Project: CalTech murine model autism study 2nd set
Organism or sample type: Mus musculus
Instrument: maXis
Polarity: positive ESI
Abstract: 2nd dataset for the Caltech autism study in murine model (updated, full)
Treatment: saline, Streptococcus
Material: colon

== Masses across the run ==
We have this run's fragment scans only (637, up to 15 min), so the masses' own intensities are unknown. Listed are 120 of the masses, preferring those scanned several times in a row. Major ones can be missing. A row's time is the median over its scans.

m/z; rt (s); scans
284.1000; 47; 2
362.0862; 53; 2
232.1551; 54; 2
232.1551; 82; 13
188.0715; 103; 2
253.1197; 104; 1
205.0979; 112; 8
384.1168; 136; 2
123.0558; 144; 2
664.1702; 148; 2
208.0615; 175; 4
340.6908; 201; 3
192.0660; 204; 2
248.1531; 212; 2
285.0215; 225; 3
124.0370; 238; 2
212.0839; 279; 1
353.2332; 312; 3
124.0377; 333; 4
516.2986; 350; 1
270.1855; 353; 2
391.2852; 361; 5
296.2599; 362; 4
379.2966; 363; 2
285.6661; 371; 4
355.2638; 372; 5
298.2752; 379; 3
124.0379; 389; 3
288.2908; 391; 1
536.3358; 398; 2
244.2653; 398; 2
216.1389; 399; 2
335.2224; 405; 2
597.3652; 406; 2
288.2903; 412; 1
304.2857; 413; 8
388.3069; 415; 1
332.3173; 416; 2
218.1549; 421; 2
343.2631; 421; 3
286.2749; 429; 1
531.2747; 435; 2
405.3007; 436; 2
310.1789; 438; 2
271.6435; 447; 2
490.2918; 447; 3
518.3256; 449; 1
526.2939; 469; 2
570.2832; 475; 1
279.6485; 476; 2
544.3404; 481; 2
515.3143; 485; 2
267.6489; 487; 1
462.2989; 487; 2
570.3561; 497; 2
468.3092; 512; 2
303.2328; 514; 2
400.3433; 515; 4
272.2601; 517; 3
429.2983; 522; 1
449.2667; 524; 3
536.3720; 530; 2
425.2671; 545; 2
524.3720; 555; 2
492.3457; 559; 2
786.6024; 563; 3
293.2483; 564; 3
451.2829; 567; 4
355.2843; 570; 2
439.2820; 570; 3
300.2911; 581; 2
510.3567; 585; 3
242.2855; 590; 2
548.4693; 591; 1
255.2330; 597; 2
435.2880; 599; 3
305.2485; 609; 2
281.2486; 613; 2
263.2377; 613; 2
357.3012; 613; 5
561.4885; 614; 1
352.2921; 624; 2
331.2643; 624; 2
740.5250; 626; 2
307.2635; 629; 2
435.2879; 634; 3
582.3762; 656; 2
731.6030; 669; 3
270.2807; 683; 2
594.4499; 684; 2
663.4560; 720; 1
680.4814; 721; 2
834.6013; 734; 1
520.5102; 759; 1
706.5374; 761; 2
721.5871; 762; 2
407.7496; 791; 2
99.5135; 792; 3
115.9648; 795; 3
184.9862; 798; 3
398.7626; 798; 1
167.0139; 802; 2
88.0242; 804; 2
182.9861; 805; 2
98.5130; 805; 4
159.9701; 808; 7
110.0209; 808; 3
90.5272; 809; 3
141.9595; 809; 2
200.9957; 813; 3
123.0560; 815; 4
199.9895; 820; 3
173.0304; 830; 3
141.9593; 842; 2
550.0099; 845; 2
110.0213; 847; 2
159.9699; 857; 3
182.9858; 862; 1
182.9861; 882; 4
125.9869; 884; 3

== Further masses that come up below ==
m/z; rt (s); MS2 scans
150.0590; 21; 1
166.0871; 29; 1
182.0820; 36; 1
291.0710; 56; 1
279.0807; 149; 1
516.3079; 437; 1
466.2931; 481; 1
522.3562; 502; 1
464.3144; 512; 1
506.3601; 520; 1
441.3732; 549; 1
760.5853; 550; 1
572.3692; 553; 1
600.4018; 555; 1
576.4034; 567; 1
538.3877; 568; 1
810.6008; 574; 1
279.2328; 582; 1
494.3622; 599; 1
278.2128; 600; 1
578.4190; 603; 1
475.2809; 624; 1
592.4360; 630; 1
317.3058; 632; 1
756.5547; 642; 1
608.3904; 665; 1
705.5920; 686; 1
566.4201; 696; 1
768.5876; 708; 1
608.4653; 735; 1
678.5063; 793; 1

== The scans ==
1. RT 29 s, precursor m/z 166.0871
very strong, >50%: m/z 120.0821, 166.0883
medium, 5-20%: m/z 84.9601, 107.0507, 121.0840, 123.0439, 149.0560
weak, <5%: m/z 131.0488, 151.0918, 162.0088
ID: [M+H]+ of C9H11NO2; best candidate, uncertain: Phenylalanine, NC(Cc1ccccc1)C(=O)O. This scan alone may not settle the call.
Candidates for C9H11NO2 [M+H]+, with the chance of each: 57% Phenylalanine, NC(Cc1ccccc1)C(=O)O | 43% none of these
Peak formulas, by exact mass: 166.0883: C9H12NO2+ precursor | 123.0439: C7H7O2+ (loss of C2H5N) | 120.0821: C8H10N+ (loss of CH2O2) | 107.0507: C7H7O+ (loss of C2H5NO)

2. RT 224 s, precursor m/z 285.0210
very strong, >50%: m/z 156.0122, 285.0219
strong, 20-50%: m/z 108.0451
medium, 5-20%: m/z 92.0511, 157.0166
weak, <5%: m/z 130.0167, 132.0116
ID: [M+H]+, C10H9ClN4O2S, N(c1ccc(Cl)nn1)S(=O)(=O)c1ccc(N)cc1, Sulfachloropyridazine [level 2] The spectrum does not separate it from Sulfaclozine (Nc1ccc(S(=O)(=O)Nc2cncc(Cl)n2)cc1). Compound class: Benzene and substituted derivatives.
Peak formulas, by exact mass: 285.0219: C10H10ClN4O2S+ precursor | 156.0122: C6H6NO2S+ | 130.0167: C4H5ClN3+ | 108.0451: C6H6NO+

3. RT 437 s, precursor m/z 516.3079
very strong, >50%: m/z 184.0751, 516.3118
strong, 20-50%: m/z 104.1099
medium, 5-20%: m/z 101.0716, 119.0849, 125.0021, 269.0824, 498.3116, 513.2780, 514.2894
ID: A weak lead: LPC 18:4, C26H46NO7P, [M+H]+.

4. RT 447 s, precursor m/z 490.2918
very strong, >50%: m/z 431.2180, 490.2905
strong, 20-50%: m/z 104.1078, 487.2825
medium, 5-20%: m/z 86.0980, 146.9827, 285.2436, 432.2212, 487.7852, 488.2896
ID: Lipid LPC 14:0 (C22H46NO7P, [M+Na]+); chains and positions are not fixed.
Peak formulas, by exact mass: 490.2905: C22H46NNaO7P+ precursor | 431.2180: C19H37NaO7P+ (loss of C3H9N) | 285.2436: C17H33O3+ | 146.9827: C2H5NaO4P+ | 104.1078: C5H14NO+

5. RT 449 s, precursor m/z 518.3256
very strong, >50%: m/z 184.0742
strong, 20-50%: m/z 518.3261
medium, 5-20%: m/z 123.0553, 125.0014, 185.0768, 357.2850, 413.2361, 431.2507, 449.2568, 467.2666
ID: Level 3: LPC 18:3 | C26H48NO7P | [M+H]+. The chain is known only by its carbons and double bonds.
Peak formulas, by exact mass: 518.3261: C26H49NO7P+ precursor | 184.0742: C5H15NO4P+ | 125.0014: C2H6O4P+

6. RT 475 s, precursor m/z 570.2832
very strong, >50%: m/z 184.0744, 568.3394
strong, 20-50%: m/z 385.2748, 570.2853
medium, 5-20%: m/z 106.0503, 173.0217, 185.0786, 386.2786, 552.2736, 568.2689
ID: A weak lead: LPS 22:6, C28H44NO9P, [M+H]+.
Peak formulas, by exact mass: 570.2853: C28H45NO9P+ precursor | 552.2736: C28H43NO8P+ (loss of H2O) | 184.0744: C5H15NO4P+ | 173.0217: C3H10O6P+ | 106.0503: C3H8NO3+

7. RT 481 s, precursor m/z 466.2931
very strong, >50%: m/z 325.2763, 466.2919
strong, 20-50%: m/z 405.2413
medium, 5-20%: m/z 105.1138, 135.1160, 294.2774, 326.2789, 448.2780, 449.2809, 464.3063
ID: lysophosphatidylethanolamine; LPE 17:1; C22H44NO7P; [M+H]+.
Peak formulas, by exact mass: 466.2919: C22H45NO7P+ precursor | 405.2413: C20H38O6P+ (loss of C2H7NO) | 325.2763: C20H37O3+

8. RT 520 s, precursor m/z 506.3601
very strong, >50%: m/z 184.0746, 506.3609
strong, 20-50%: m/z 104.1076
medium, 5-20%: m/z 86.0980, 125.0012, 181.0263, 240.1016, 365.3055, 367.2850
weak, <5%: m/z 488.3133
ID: Lipid LPC O-18:2 (C26H52NO6P, [M+H]+); chains and positions are not fixed.
Peak formulas, by exact mass: 506.3609: C26H53NO6P+ precursor | 365.3055: C23H41O3+ | 240.1016: C8H19NO5P+ | 184.0746: C5H15NO4P+ | 181.0263: C5H10O5P+ | 125.0012: C2H6O4P+ | 104.1076: C5H14NO+

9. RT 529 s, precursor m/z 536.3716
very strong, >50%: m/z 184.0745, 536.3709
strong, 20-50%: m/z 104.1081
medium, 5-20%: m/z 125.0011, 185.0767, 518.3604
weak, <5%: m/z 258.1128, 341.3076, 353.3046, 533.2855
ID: LPC 19:1, C27H54NO7P, [M+H]+; lysophosphatidylcholine by its class-specific fragments.
Peak formulas, by exact mass: 536.3709: C27H55NO7P+ precursor | 184.0745: C5H15NO4P+ | 125.0011: C2H6O4P+ | 104.1081: C5H14NO+

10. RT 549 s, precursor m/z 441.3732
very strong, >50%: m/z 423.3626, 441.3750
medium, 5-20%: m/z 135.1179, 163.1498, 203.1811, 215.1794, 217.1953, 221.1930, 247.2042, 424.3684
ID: Tentatively Soyaspongenol C, CC1(C)C=CC2(C)CCC3(C)C(=CCC4C5(C)CCC(O)C(C)(CO)C5CCC43C)C2C1 or a related isomer (C30H48O2, [M+H]+). Class: Prenol lipids.
Candidates for C30H48O2 [M+H]+, with the chance of each: 27% Soyaspongenol C, CC1(C)C=CC2(C)CCC3(C)C(=CCC4C5(C)CCC(O)C(C)(CO)C5CCC43C)C2C1 | 11% CC1(C)CCC23CCC4(C)C(CCC5C6(C)CC(=O)CC(C)(C)C6CCC54C)C2C1OC3 | 8% allobetulone, CC1(C)CCC23CCC4(C)C(CCC5C6(C)CCC(=O)C(C)(C)C6CCC54C)C2C1OC3 | 54% none of these
Peak formulas, by exact mass: 441.3750: C30H49O2+ precursor | 423.3626: C30H47O+ (loss of H2O) | 217.1953: C16H25+ | 203.1811: C15H23+ | 163.1498: C12H19+ | 135.1179: C10H15+

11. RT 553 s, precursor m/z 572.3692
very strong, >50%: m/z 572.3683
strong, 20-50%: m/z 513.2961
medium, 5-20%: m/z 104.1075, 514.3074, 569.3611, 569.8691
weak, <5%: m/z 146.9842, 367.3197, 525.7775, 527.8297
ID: A weak lead: LPC 20:1, C28H56NO7P, [M+Na]+.
Peak formulas, by exact mass: 513.2961: C25H47NaO7P+ (loss of C3H9N) | 367.3197: C21H44NaO3+ | 146.9842: C4H4O4P+ | 104.1075: C5H14NO+

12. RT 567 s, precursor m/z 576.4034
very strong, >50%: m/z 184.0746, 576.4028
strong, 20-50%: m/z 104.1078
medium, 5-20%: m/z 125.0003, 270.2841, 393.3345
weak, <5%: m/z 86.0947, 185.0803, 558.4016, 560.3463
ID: [M+H]+ of LPC 22:2, C30H58NO7P (rule-based lipid annotation).
Peak formulas, by exact mass: 576.4028: C30H59NO7P+ precursor | 184.0746: C5H15NO4P+ | 125.0003: C2H6O4P+ | 104.1078: C5H14NO+

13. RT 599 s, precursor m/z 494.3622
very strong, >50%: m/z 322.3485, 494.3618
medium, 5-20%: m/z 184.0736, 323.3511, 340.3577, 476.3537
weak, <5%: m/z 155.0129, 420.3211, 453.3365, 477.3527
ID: [M+H]+ of C25H52NO6P. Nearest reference: LPE O-20:1; the fit is partial. Class: ether lysophosphatidylethanolamine.
Peak formulas, by exact mass: 494.3618: C25H53NO6P+ precursor | 476.3537: C25H51NO5P+ (loss of H2O) | 340.3577: C22H46NO+ | 322.3485: C22H44N+

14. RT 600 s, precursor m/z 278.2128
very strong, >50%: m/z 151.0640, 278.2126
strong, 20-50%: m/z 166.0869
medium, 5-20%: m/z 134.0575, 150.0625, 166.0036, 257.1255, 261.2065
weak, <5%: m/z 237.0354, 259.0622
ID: Likely 2-Ethylhexyl 4-(dimethylamino)benzoate, CCCCC(CC)COC(=O)c1ccc(N(C)C)cc1 (C17H27NO2, [M+H]+). Class: Benzene and substituted derivatives. This scan alone may not settle the call.
Candidates for C17H27NO2 [M+H]+, with the chance of each: 90% 2-Ethylhexyl 4-(dimethylamino)benzoate, CCCCC(CC)COC(=O)c1ccc(N(C)C)cc1 | 10% none of these
Peak formulas, by exact mass: 278.2126: C17H28NO2+ precursor | 166.0869: C9H12NO2+ | 151.0640: C8H9NO2+•

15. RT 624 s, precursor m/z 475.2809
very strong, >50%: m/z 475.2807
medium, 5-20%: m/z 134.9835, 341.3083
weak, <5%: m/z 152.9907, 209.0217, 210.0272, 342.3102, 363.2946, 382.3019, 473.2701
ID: Likely the lipid LPA 19:0 (C22H45O7P, [M+Na]+).
Peak formulas, by exact mass: 475.2807: C22H45NaO7P+ precursor | 341.3083: C21H41O3+ | 134.9835: CH5NaO4P+

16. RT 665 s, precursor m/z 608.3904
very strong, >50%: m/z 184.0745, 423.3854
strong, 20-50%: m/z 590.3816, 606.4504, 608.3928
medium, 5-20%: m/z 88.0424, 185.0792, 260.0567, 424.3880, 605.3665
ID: A weak lead: LPS 24:1, C30H58NO9P, [M+H]+. This scan alone may not settle the call.
Peak formulas, by exact mass: 608.3928: C30H59NO9P+ precursor | 423.3854: C27H51O3+ | 184.0745: C5H15NO4P+

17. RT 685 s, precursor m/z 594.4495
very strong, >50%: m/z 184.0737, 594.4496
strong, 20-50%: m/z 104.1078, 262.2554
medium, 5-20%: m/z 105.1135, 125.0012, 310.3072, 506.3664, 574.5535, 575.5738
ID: LPC 23:0, C31H64NO7P, [M+H]+; lysophosphatidylcholine by its class-specific fragments.
Peak formulas, by exact mass: 594.4496: C31H65NO7P+ precursor | 262.2554: C18H32N+ | 184.0737: C5H15NO4P+ | 125.0012: C2H6O4P+ | 104.1078: C5H14NO+

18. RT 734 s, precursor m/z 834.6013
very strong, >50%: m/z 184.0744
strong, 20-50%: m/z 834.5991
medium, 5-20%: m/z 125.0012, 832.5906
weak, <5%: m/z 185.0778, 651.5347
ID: [M+H]+ of PC 40:6, C48H84NO8P (rule-based lipid annotation).
Peak formulas, by exact mass: 834.5991: C48H85NO8P+ precursor | 184.0744: C5H15NO4P+ | 125.0012: C2H6O4P+

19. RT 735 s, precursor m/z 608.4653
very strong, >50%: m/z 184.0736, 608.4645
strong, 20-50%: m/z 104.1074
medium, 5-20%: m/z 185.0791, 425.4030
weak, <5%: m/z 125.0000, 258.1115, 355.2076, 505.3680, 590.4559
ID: Fragments are those of a lysophosphatidylcholine. Mass fits LPC 24:0, C32H66NO7P, as [M+H]+.
Peak formulas, by exact mass: 608.4645: C32H67NO7P+ precursor | 590.4559: C32H65NO6P+ (loss of H2O) | 505.3680: C27H54O6P+ | 425.4030: C27H53O3+ | 184.0736: C5H15NO4P+ | 125.0000: C2H6O4P+ | 104.1074: C5H14NO+

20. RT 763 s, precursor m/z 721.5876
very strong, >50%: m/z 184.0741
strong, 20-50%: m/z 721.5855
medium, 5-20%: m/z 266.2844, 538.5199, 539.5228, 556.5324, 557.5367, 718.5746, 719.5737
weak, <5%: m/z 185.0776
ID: Likely the lipid SM 34:0;O3 (C39H81N2O7P, [M+H]+).
Peak formulas, by exact mass: 721.5855: C39H82N2O7P+ precursor | 556.5324: C34H70NO4+ | 538.5199: C34H68NO3+ | 266.2844: C18H36N+ | 184.0741: C5H15NO4P+

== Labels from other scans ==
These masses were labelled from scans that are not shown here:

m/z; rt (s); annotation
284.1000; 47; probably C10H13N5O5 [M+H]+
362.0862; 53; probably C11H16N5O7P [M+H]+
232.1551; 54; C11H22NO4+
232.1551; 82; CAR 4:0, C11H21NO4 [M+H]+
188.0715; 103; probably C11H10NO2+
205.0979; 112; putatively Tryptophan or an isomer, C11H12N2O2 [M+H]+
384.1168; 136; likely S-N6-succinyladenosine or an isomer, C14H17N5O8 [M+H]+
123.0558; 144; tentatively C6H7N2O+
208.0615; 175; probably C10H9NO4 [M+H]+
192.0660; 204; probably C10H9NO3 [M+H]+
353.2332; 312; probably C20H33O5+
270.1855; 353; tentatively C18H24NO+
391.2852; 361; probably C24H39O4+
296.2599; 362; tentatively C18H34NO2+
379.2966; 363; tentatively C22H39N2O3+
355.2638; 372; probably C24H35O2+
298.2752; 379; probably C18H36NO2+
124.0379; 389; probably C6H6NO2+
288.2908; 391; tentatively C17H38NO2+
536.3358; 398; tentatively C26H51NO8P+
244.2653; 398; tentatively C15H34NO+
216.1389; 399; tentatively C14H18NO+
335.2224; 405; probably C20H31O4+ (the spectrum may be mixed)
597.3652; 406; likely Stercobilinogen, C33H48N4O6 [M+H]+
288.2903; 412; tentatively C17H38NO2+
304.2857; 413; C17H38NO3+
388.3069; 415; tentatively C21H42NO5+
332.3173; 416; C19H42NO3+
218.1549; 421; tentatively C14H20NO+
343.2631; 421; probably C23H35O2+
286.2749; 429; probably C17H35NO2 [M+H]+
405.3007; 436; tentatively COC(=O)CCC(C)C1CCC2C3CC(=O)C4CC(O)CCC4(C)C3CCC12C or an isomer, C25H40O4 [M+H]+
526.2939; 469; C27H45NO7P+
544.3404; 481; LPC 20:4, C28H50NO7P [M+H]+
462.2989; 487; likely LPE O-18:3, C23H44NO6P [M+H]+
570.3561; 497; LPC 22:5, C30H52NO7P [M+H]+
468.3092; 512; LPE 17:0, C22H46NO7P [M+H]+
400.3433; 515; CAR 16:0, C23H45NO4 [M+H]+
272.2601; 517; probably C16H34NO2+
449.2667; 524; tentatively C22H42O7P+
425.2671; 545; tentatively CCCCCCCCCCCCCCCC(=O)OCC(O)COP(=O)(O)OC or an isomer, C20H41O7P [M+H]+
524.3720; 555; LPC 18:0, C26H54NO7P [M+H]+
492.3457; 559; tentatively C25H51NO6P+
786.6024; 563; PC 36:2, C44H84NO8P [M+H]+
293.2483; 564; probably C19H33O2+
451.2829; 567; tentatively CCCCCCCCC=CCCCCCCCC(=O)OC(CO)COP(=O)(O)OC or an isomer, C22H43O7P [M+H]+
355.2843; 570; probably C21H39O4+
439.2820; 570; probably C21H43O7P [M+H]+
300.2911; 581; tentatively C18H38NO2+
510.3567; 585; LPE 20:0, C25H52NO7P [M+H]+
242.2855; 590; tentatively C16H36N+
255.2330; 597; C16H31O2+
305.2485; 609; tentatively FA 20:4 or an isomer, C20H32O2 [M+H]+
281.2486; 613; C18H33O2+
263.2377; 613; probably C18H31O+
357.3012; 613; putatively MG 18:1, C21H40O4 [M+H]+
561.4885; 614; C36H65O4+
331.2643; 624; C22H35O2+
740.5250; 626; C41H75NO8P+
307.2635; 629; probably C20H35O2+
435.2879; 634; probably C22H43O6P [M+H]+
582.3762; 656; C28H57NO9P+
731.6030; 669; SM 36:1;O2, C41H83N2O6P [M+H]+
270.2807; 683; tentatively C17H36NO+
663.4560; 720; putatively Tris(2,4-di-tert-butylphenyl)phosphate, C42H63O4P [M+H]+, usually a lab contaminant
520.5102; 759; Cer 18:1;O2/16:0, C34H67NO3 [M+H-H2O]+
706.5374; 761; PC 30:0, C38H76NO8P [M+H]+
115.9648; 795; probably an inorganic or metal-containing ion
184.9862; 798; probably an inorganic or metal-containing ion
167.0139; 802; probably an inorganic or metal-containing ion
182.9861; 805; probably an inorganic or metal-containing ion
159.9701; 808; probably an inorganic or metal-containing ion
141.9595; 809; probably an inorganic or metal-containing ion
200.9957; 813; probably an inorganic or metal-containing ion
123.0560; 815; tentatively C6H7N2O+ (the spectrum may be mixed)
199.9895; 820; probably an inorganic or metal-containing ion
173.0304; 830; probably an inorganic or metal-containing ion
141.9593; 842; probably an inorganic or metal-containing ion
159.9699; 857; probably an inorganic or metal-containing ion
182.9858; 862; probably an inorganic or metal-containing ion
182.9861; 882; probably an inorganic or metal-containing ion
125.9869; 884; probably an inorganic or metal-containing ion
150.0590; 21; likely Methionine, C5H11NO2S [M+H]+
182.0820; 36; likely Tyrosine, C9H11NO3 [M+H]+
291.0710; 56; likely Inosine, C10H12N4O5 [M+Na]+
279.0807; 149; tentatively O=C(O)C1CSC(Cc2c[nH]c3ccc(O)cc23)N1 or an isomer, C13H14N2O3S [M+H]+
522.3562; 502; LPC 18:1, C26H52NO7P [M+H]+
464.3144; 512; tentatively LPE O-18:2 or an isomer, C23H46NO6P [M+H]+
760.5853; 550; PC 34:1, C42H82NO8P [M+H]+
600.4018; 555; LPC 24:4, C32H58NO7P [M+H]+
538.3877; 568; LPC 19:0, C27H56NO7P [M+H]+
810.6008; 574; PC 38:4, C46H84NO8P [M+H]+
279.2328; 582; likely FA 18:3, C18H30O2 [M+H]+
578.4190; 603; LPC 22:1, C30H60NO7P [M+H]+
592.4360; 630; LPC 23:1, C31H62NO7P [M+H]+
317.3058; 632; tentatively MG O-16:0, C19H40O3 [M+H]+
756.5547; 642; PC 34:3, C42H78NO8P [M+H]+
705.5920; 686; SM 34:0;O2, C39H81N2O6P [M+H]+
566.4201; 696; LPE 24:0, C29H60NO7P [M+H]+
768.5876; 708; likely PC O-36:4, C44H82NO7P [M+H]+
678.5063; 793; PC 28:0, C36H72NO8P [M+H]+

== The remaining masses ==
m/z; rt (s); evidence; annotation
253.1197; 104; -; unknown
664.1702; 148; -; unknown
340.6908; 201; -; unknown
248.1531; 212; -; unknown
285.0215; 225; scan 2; putatively Sulfachloropyridazine or an isomer, C10H9ClN4O2S [M+H]+, often an added standard
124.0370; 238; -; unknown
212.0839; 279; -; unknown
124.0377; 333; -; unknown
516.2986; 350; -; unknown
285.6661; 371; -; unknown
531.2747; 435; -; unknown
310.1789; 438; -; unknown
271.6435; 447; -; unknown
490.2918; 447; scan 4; LPC 14:0, C22H46NO7P [M+Na]+
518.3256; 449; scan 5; LPC 18:3, C26H48NO7P [M+H]+
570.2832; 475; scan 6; tentatively LPS 22:6, C28H44NO9P [M+H]+
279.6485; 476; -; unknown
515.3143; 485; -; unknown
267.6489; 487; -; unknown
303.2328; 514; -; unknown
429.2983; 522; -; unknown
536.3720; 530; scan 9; LPC 19:1, C27H54NO7P [M+H]+
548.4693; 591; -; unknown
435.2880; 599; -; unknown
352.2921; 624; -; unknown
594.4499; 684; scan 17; LPC 23:0, C31H64NO7P [M+H]+
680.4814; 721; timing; probably [M+NH4]+ of the molecule that gives 663.4560 (putatively Tris(2,4-di-tert-butylphenyl)phosphate), usually a lab contaminant
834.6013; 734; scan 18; PC 40:6, C48H84NO8P [M+H]+
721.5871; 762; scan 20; likely SM 34:0;O3, C39H81N2O7P [M+H]+
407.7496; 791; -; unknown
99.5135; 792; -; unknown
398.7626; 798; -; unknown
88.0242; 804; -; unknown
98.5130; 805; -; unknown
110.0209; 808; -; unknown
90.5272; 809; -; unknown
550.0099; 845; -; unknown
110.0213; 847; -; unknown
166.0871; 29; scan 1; tentatively Phenylalanine, C9H11NO2 [M+H]+
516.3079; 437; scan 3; tentatively LPC 18:4, C26H46NO7P [M+H]+
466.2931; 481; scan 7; LPE 17:1, C22H44NO7P [M+H]+
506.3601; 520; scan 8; LPC O-18:2, C26H52NO6P [M+H]+
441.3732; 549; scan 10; tentatively Soyaspongenol C or an isomer, C30H48O2 [M+H]+
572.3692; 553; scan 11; tentatively LPC 20:1, C28H56NO7P [M+Na]+
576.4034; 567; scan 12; LPC 22:2, C30H58NO7P [M+H]+
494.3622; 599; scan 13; tentatively LPE O-20:1 or an isomer, C25H52NO6P [M+H]+
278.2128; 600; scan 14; likely 2-Ethylhexyl 4-(dimethylamino)benzoate, C17H27NO2 [M+H]+
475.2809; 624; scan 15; likely LPA 19:0, C22H45O7P [M+Na]+
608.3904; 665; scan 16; tentatively LPS 24:1, C30H58NO9P [M+H]+
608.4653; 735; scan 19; LPC 24:0, C32H66NO7P [M+H]+

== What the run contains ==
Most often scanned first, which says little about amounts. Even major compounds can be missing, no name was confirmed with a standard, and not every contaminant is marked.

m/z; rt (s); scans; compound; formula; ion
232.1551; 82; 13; CAR 4:0; C11H21NO4; [M+H]+
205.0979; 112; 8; putatively Tryptophan or an isomer; C11H12N2O2; [M+H]+
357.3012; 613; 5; putatively MG 18:1; C21H40O4; [M+H]+
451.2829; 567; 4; tentatively CCCCCCCCC=CCCCCCCCC(=O)OC(CO)COP(=O)(O)OC or an isomer; C22H43O7P; [M+H]+
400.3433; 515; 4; CAR 16:0; C23H45NO4; [M+H]+
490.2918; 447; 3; LPC 14:0; C22H46NO7P; [M+Na]+
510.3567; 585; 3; LPE 20:0; C25H52NO7P; [M+H]+
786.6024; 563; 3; PC 36:2; C44H84NO8P; [M+H]+
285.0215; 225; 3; putatively Sulfachloropyridazine or an isomer, often an added standard; C10H9ClN4O2S; [M+H]+
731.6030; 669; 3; SM 36:1;O2; C41H83N2O6P; [M+H]+
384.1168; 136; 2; likely S-N6-succinyladenosine or an isomer; C14H17N5O8; [M+H]+
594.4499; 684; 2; LPC 23:0; C31H64NO7P; [M+H]+
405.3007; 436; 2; tentatively COC(=O)CCC(C)C1CCC2C3CC(=O)C4CC(O)CCC4(C)C3CCC12C or an isomer; C25H40O4; [M+H]+
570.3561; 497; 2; LPC 22:5; C30H52NO7P; [M+H]+
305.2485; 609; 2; tentatively FA 20:4 or an isomer; C20H32O2; [M+H]+
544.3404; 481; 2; LPC 20:4; C28H50NO7P; [M+H]+
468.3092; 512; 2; LPE 17:0; C22H46NO7P; [M+H]+
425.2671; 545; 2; tentatively CCCCCCCCCCCCCCCC(=O)OCC(O)COP(=O)(O)OC or an isomer; C20H41O7P; [M+H]+
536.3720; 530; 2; LPC 19:1; C27H54NO7P; [M+H]+
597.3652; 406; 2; likely Stercobilinogen; C33H48N4O6; [M+H]+
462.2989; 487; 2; likely LPE O-18:3; C23H44NO6P; [M+H]+
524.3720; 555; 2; LPC 18:0; C26H54NO7P; [M+H]+
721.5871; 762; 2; likely SM 34:0;O3; C39H81N2O7P; [M+H]+
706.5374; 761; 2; PC 30:0; C38H76NO8P; [M+H]+
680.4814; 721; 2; putatively Tris(2,4-di-tert-butylphenyl)phosphate, usually a lab contaminant; C42H63O4P; probably [M+NH4]+
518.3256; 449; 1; LPC 18:3; C26H48NO7P; [M+H]+
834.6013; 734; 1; PC 40:6; C48H84NO8P; [M+H]+
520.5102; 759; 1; Cer 18:1;O2/16:0; C34H67NO3; [M+H-H2O]+
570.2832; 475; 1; tentatively LPS 22:6; C28H44NO9P; [M+H]+
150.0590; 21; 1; likely Methionine; C5H11NO2S; [M+H]+
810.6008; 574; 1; PC 38:4; C46H84NO8P; [M+H]+
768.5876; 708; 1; likely PC O-36:4; C44H82NO7P; [M+H]+
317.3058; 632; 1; tentatively MG O-16:0; C19H40O3; [M+H]+
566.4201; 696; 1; LPE 24:0; C29H60NO7P; [M+H]+
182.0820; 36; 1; likely Tyrosine; C9H11NO3; [M+H]+
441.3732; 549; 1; tentatively Soyaspongenol C or an isomer; C30H48O2; [M+H]+
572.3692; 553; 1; tentatively LPC 20:1; C28H56NO7P; [M+Na]+
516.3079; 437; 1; tentatively LPC 18:4; C26H46NO7P; [M+H]+
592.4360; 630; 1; LPC 23:1; C31H62NO7P; [M+H]+
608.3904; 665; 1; tentatively LPS 24:1; C30H58NO9P; [M+H]+
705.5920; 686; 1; SM 34:0;O2; C39H81N2O6P; [M+H]+
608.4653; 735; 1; LPC 24:0; C32H66NO7P; [M+H]+
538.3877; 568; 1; LPC 19:0; C27H56NO7P; [M+H]+
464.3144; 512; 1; tentatively LPE O-18:2 or an isomer; C23H46NO6P; [M+H]+
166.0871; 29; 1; tentatively Phenylalanine; C9H11NO2; [M+H]+
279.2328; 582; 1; likely FA 18:3; C18H30O2; [M+H]+
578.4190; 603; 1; LPC 22:1; C30H60NO7P; [M+H]+
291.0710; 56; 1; likely Inosine; C10H12N4O5; [M+Na]+
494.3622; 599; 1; tentatively LPE O-20:1 or an isomer; C25H52NO6P; [M+H]+
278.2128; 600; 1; likely 2-Ethylhexyl 4-(dimethylamino)benzoate; C17H27NO2; [M+H]+
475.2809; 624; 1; likely LPA 19:0; C22H45O7P; [M+Na]+
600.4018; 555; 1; LPC 24:4; C32H58NO7P; [M+H]+
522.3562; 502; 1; LPC 18:1; C26H52NO7P; [M+H]+
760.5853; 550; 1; PC 34:1; C42H82NO8P; [M+H]+
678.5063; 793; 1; PC 28:0; C36H72NO8P; [M+H]+
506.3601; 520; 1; LPC O-18:2; C26H52NO6P; [M+H]+
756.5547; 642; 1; PC 34:3; C42H78NO8P; [M+H]+
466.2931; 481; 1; LPE 17:1; C22H44NO7P; [M+H]+
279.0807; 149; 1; tentatively O=C(O)C1CSC(Cc2c[nH]c3ccc(O)cc23)N1 or an isomer; C13H14N2O3S; [M+H]+
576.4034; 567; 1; LPC 22:2; C30H58NO7P; [M+H]+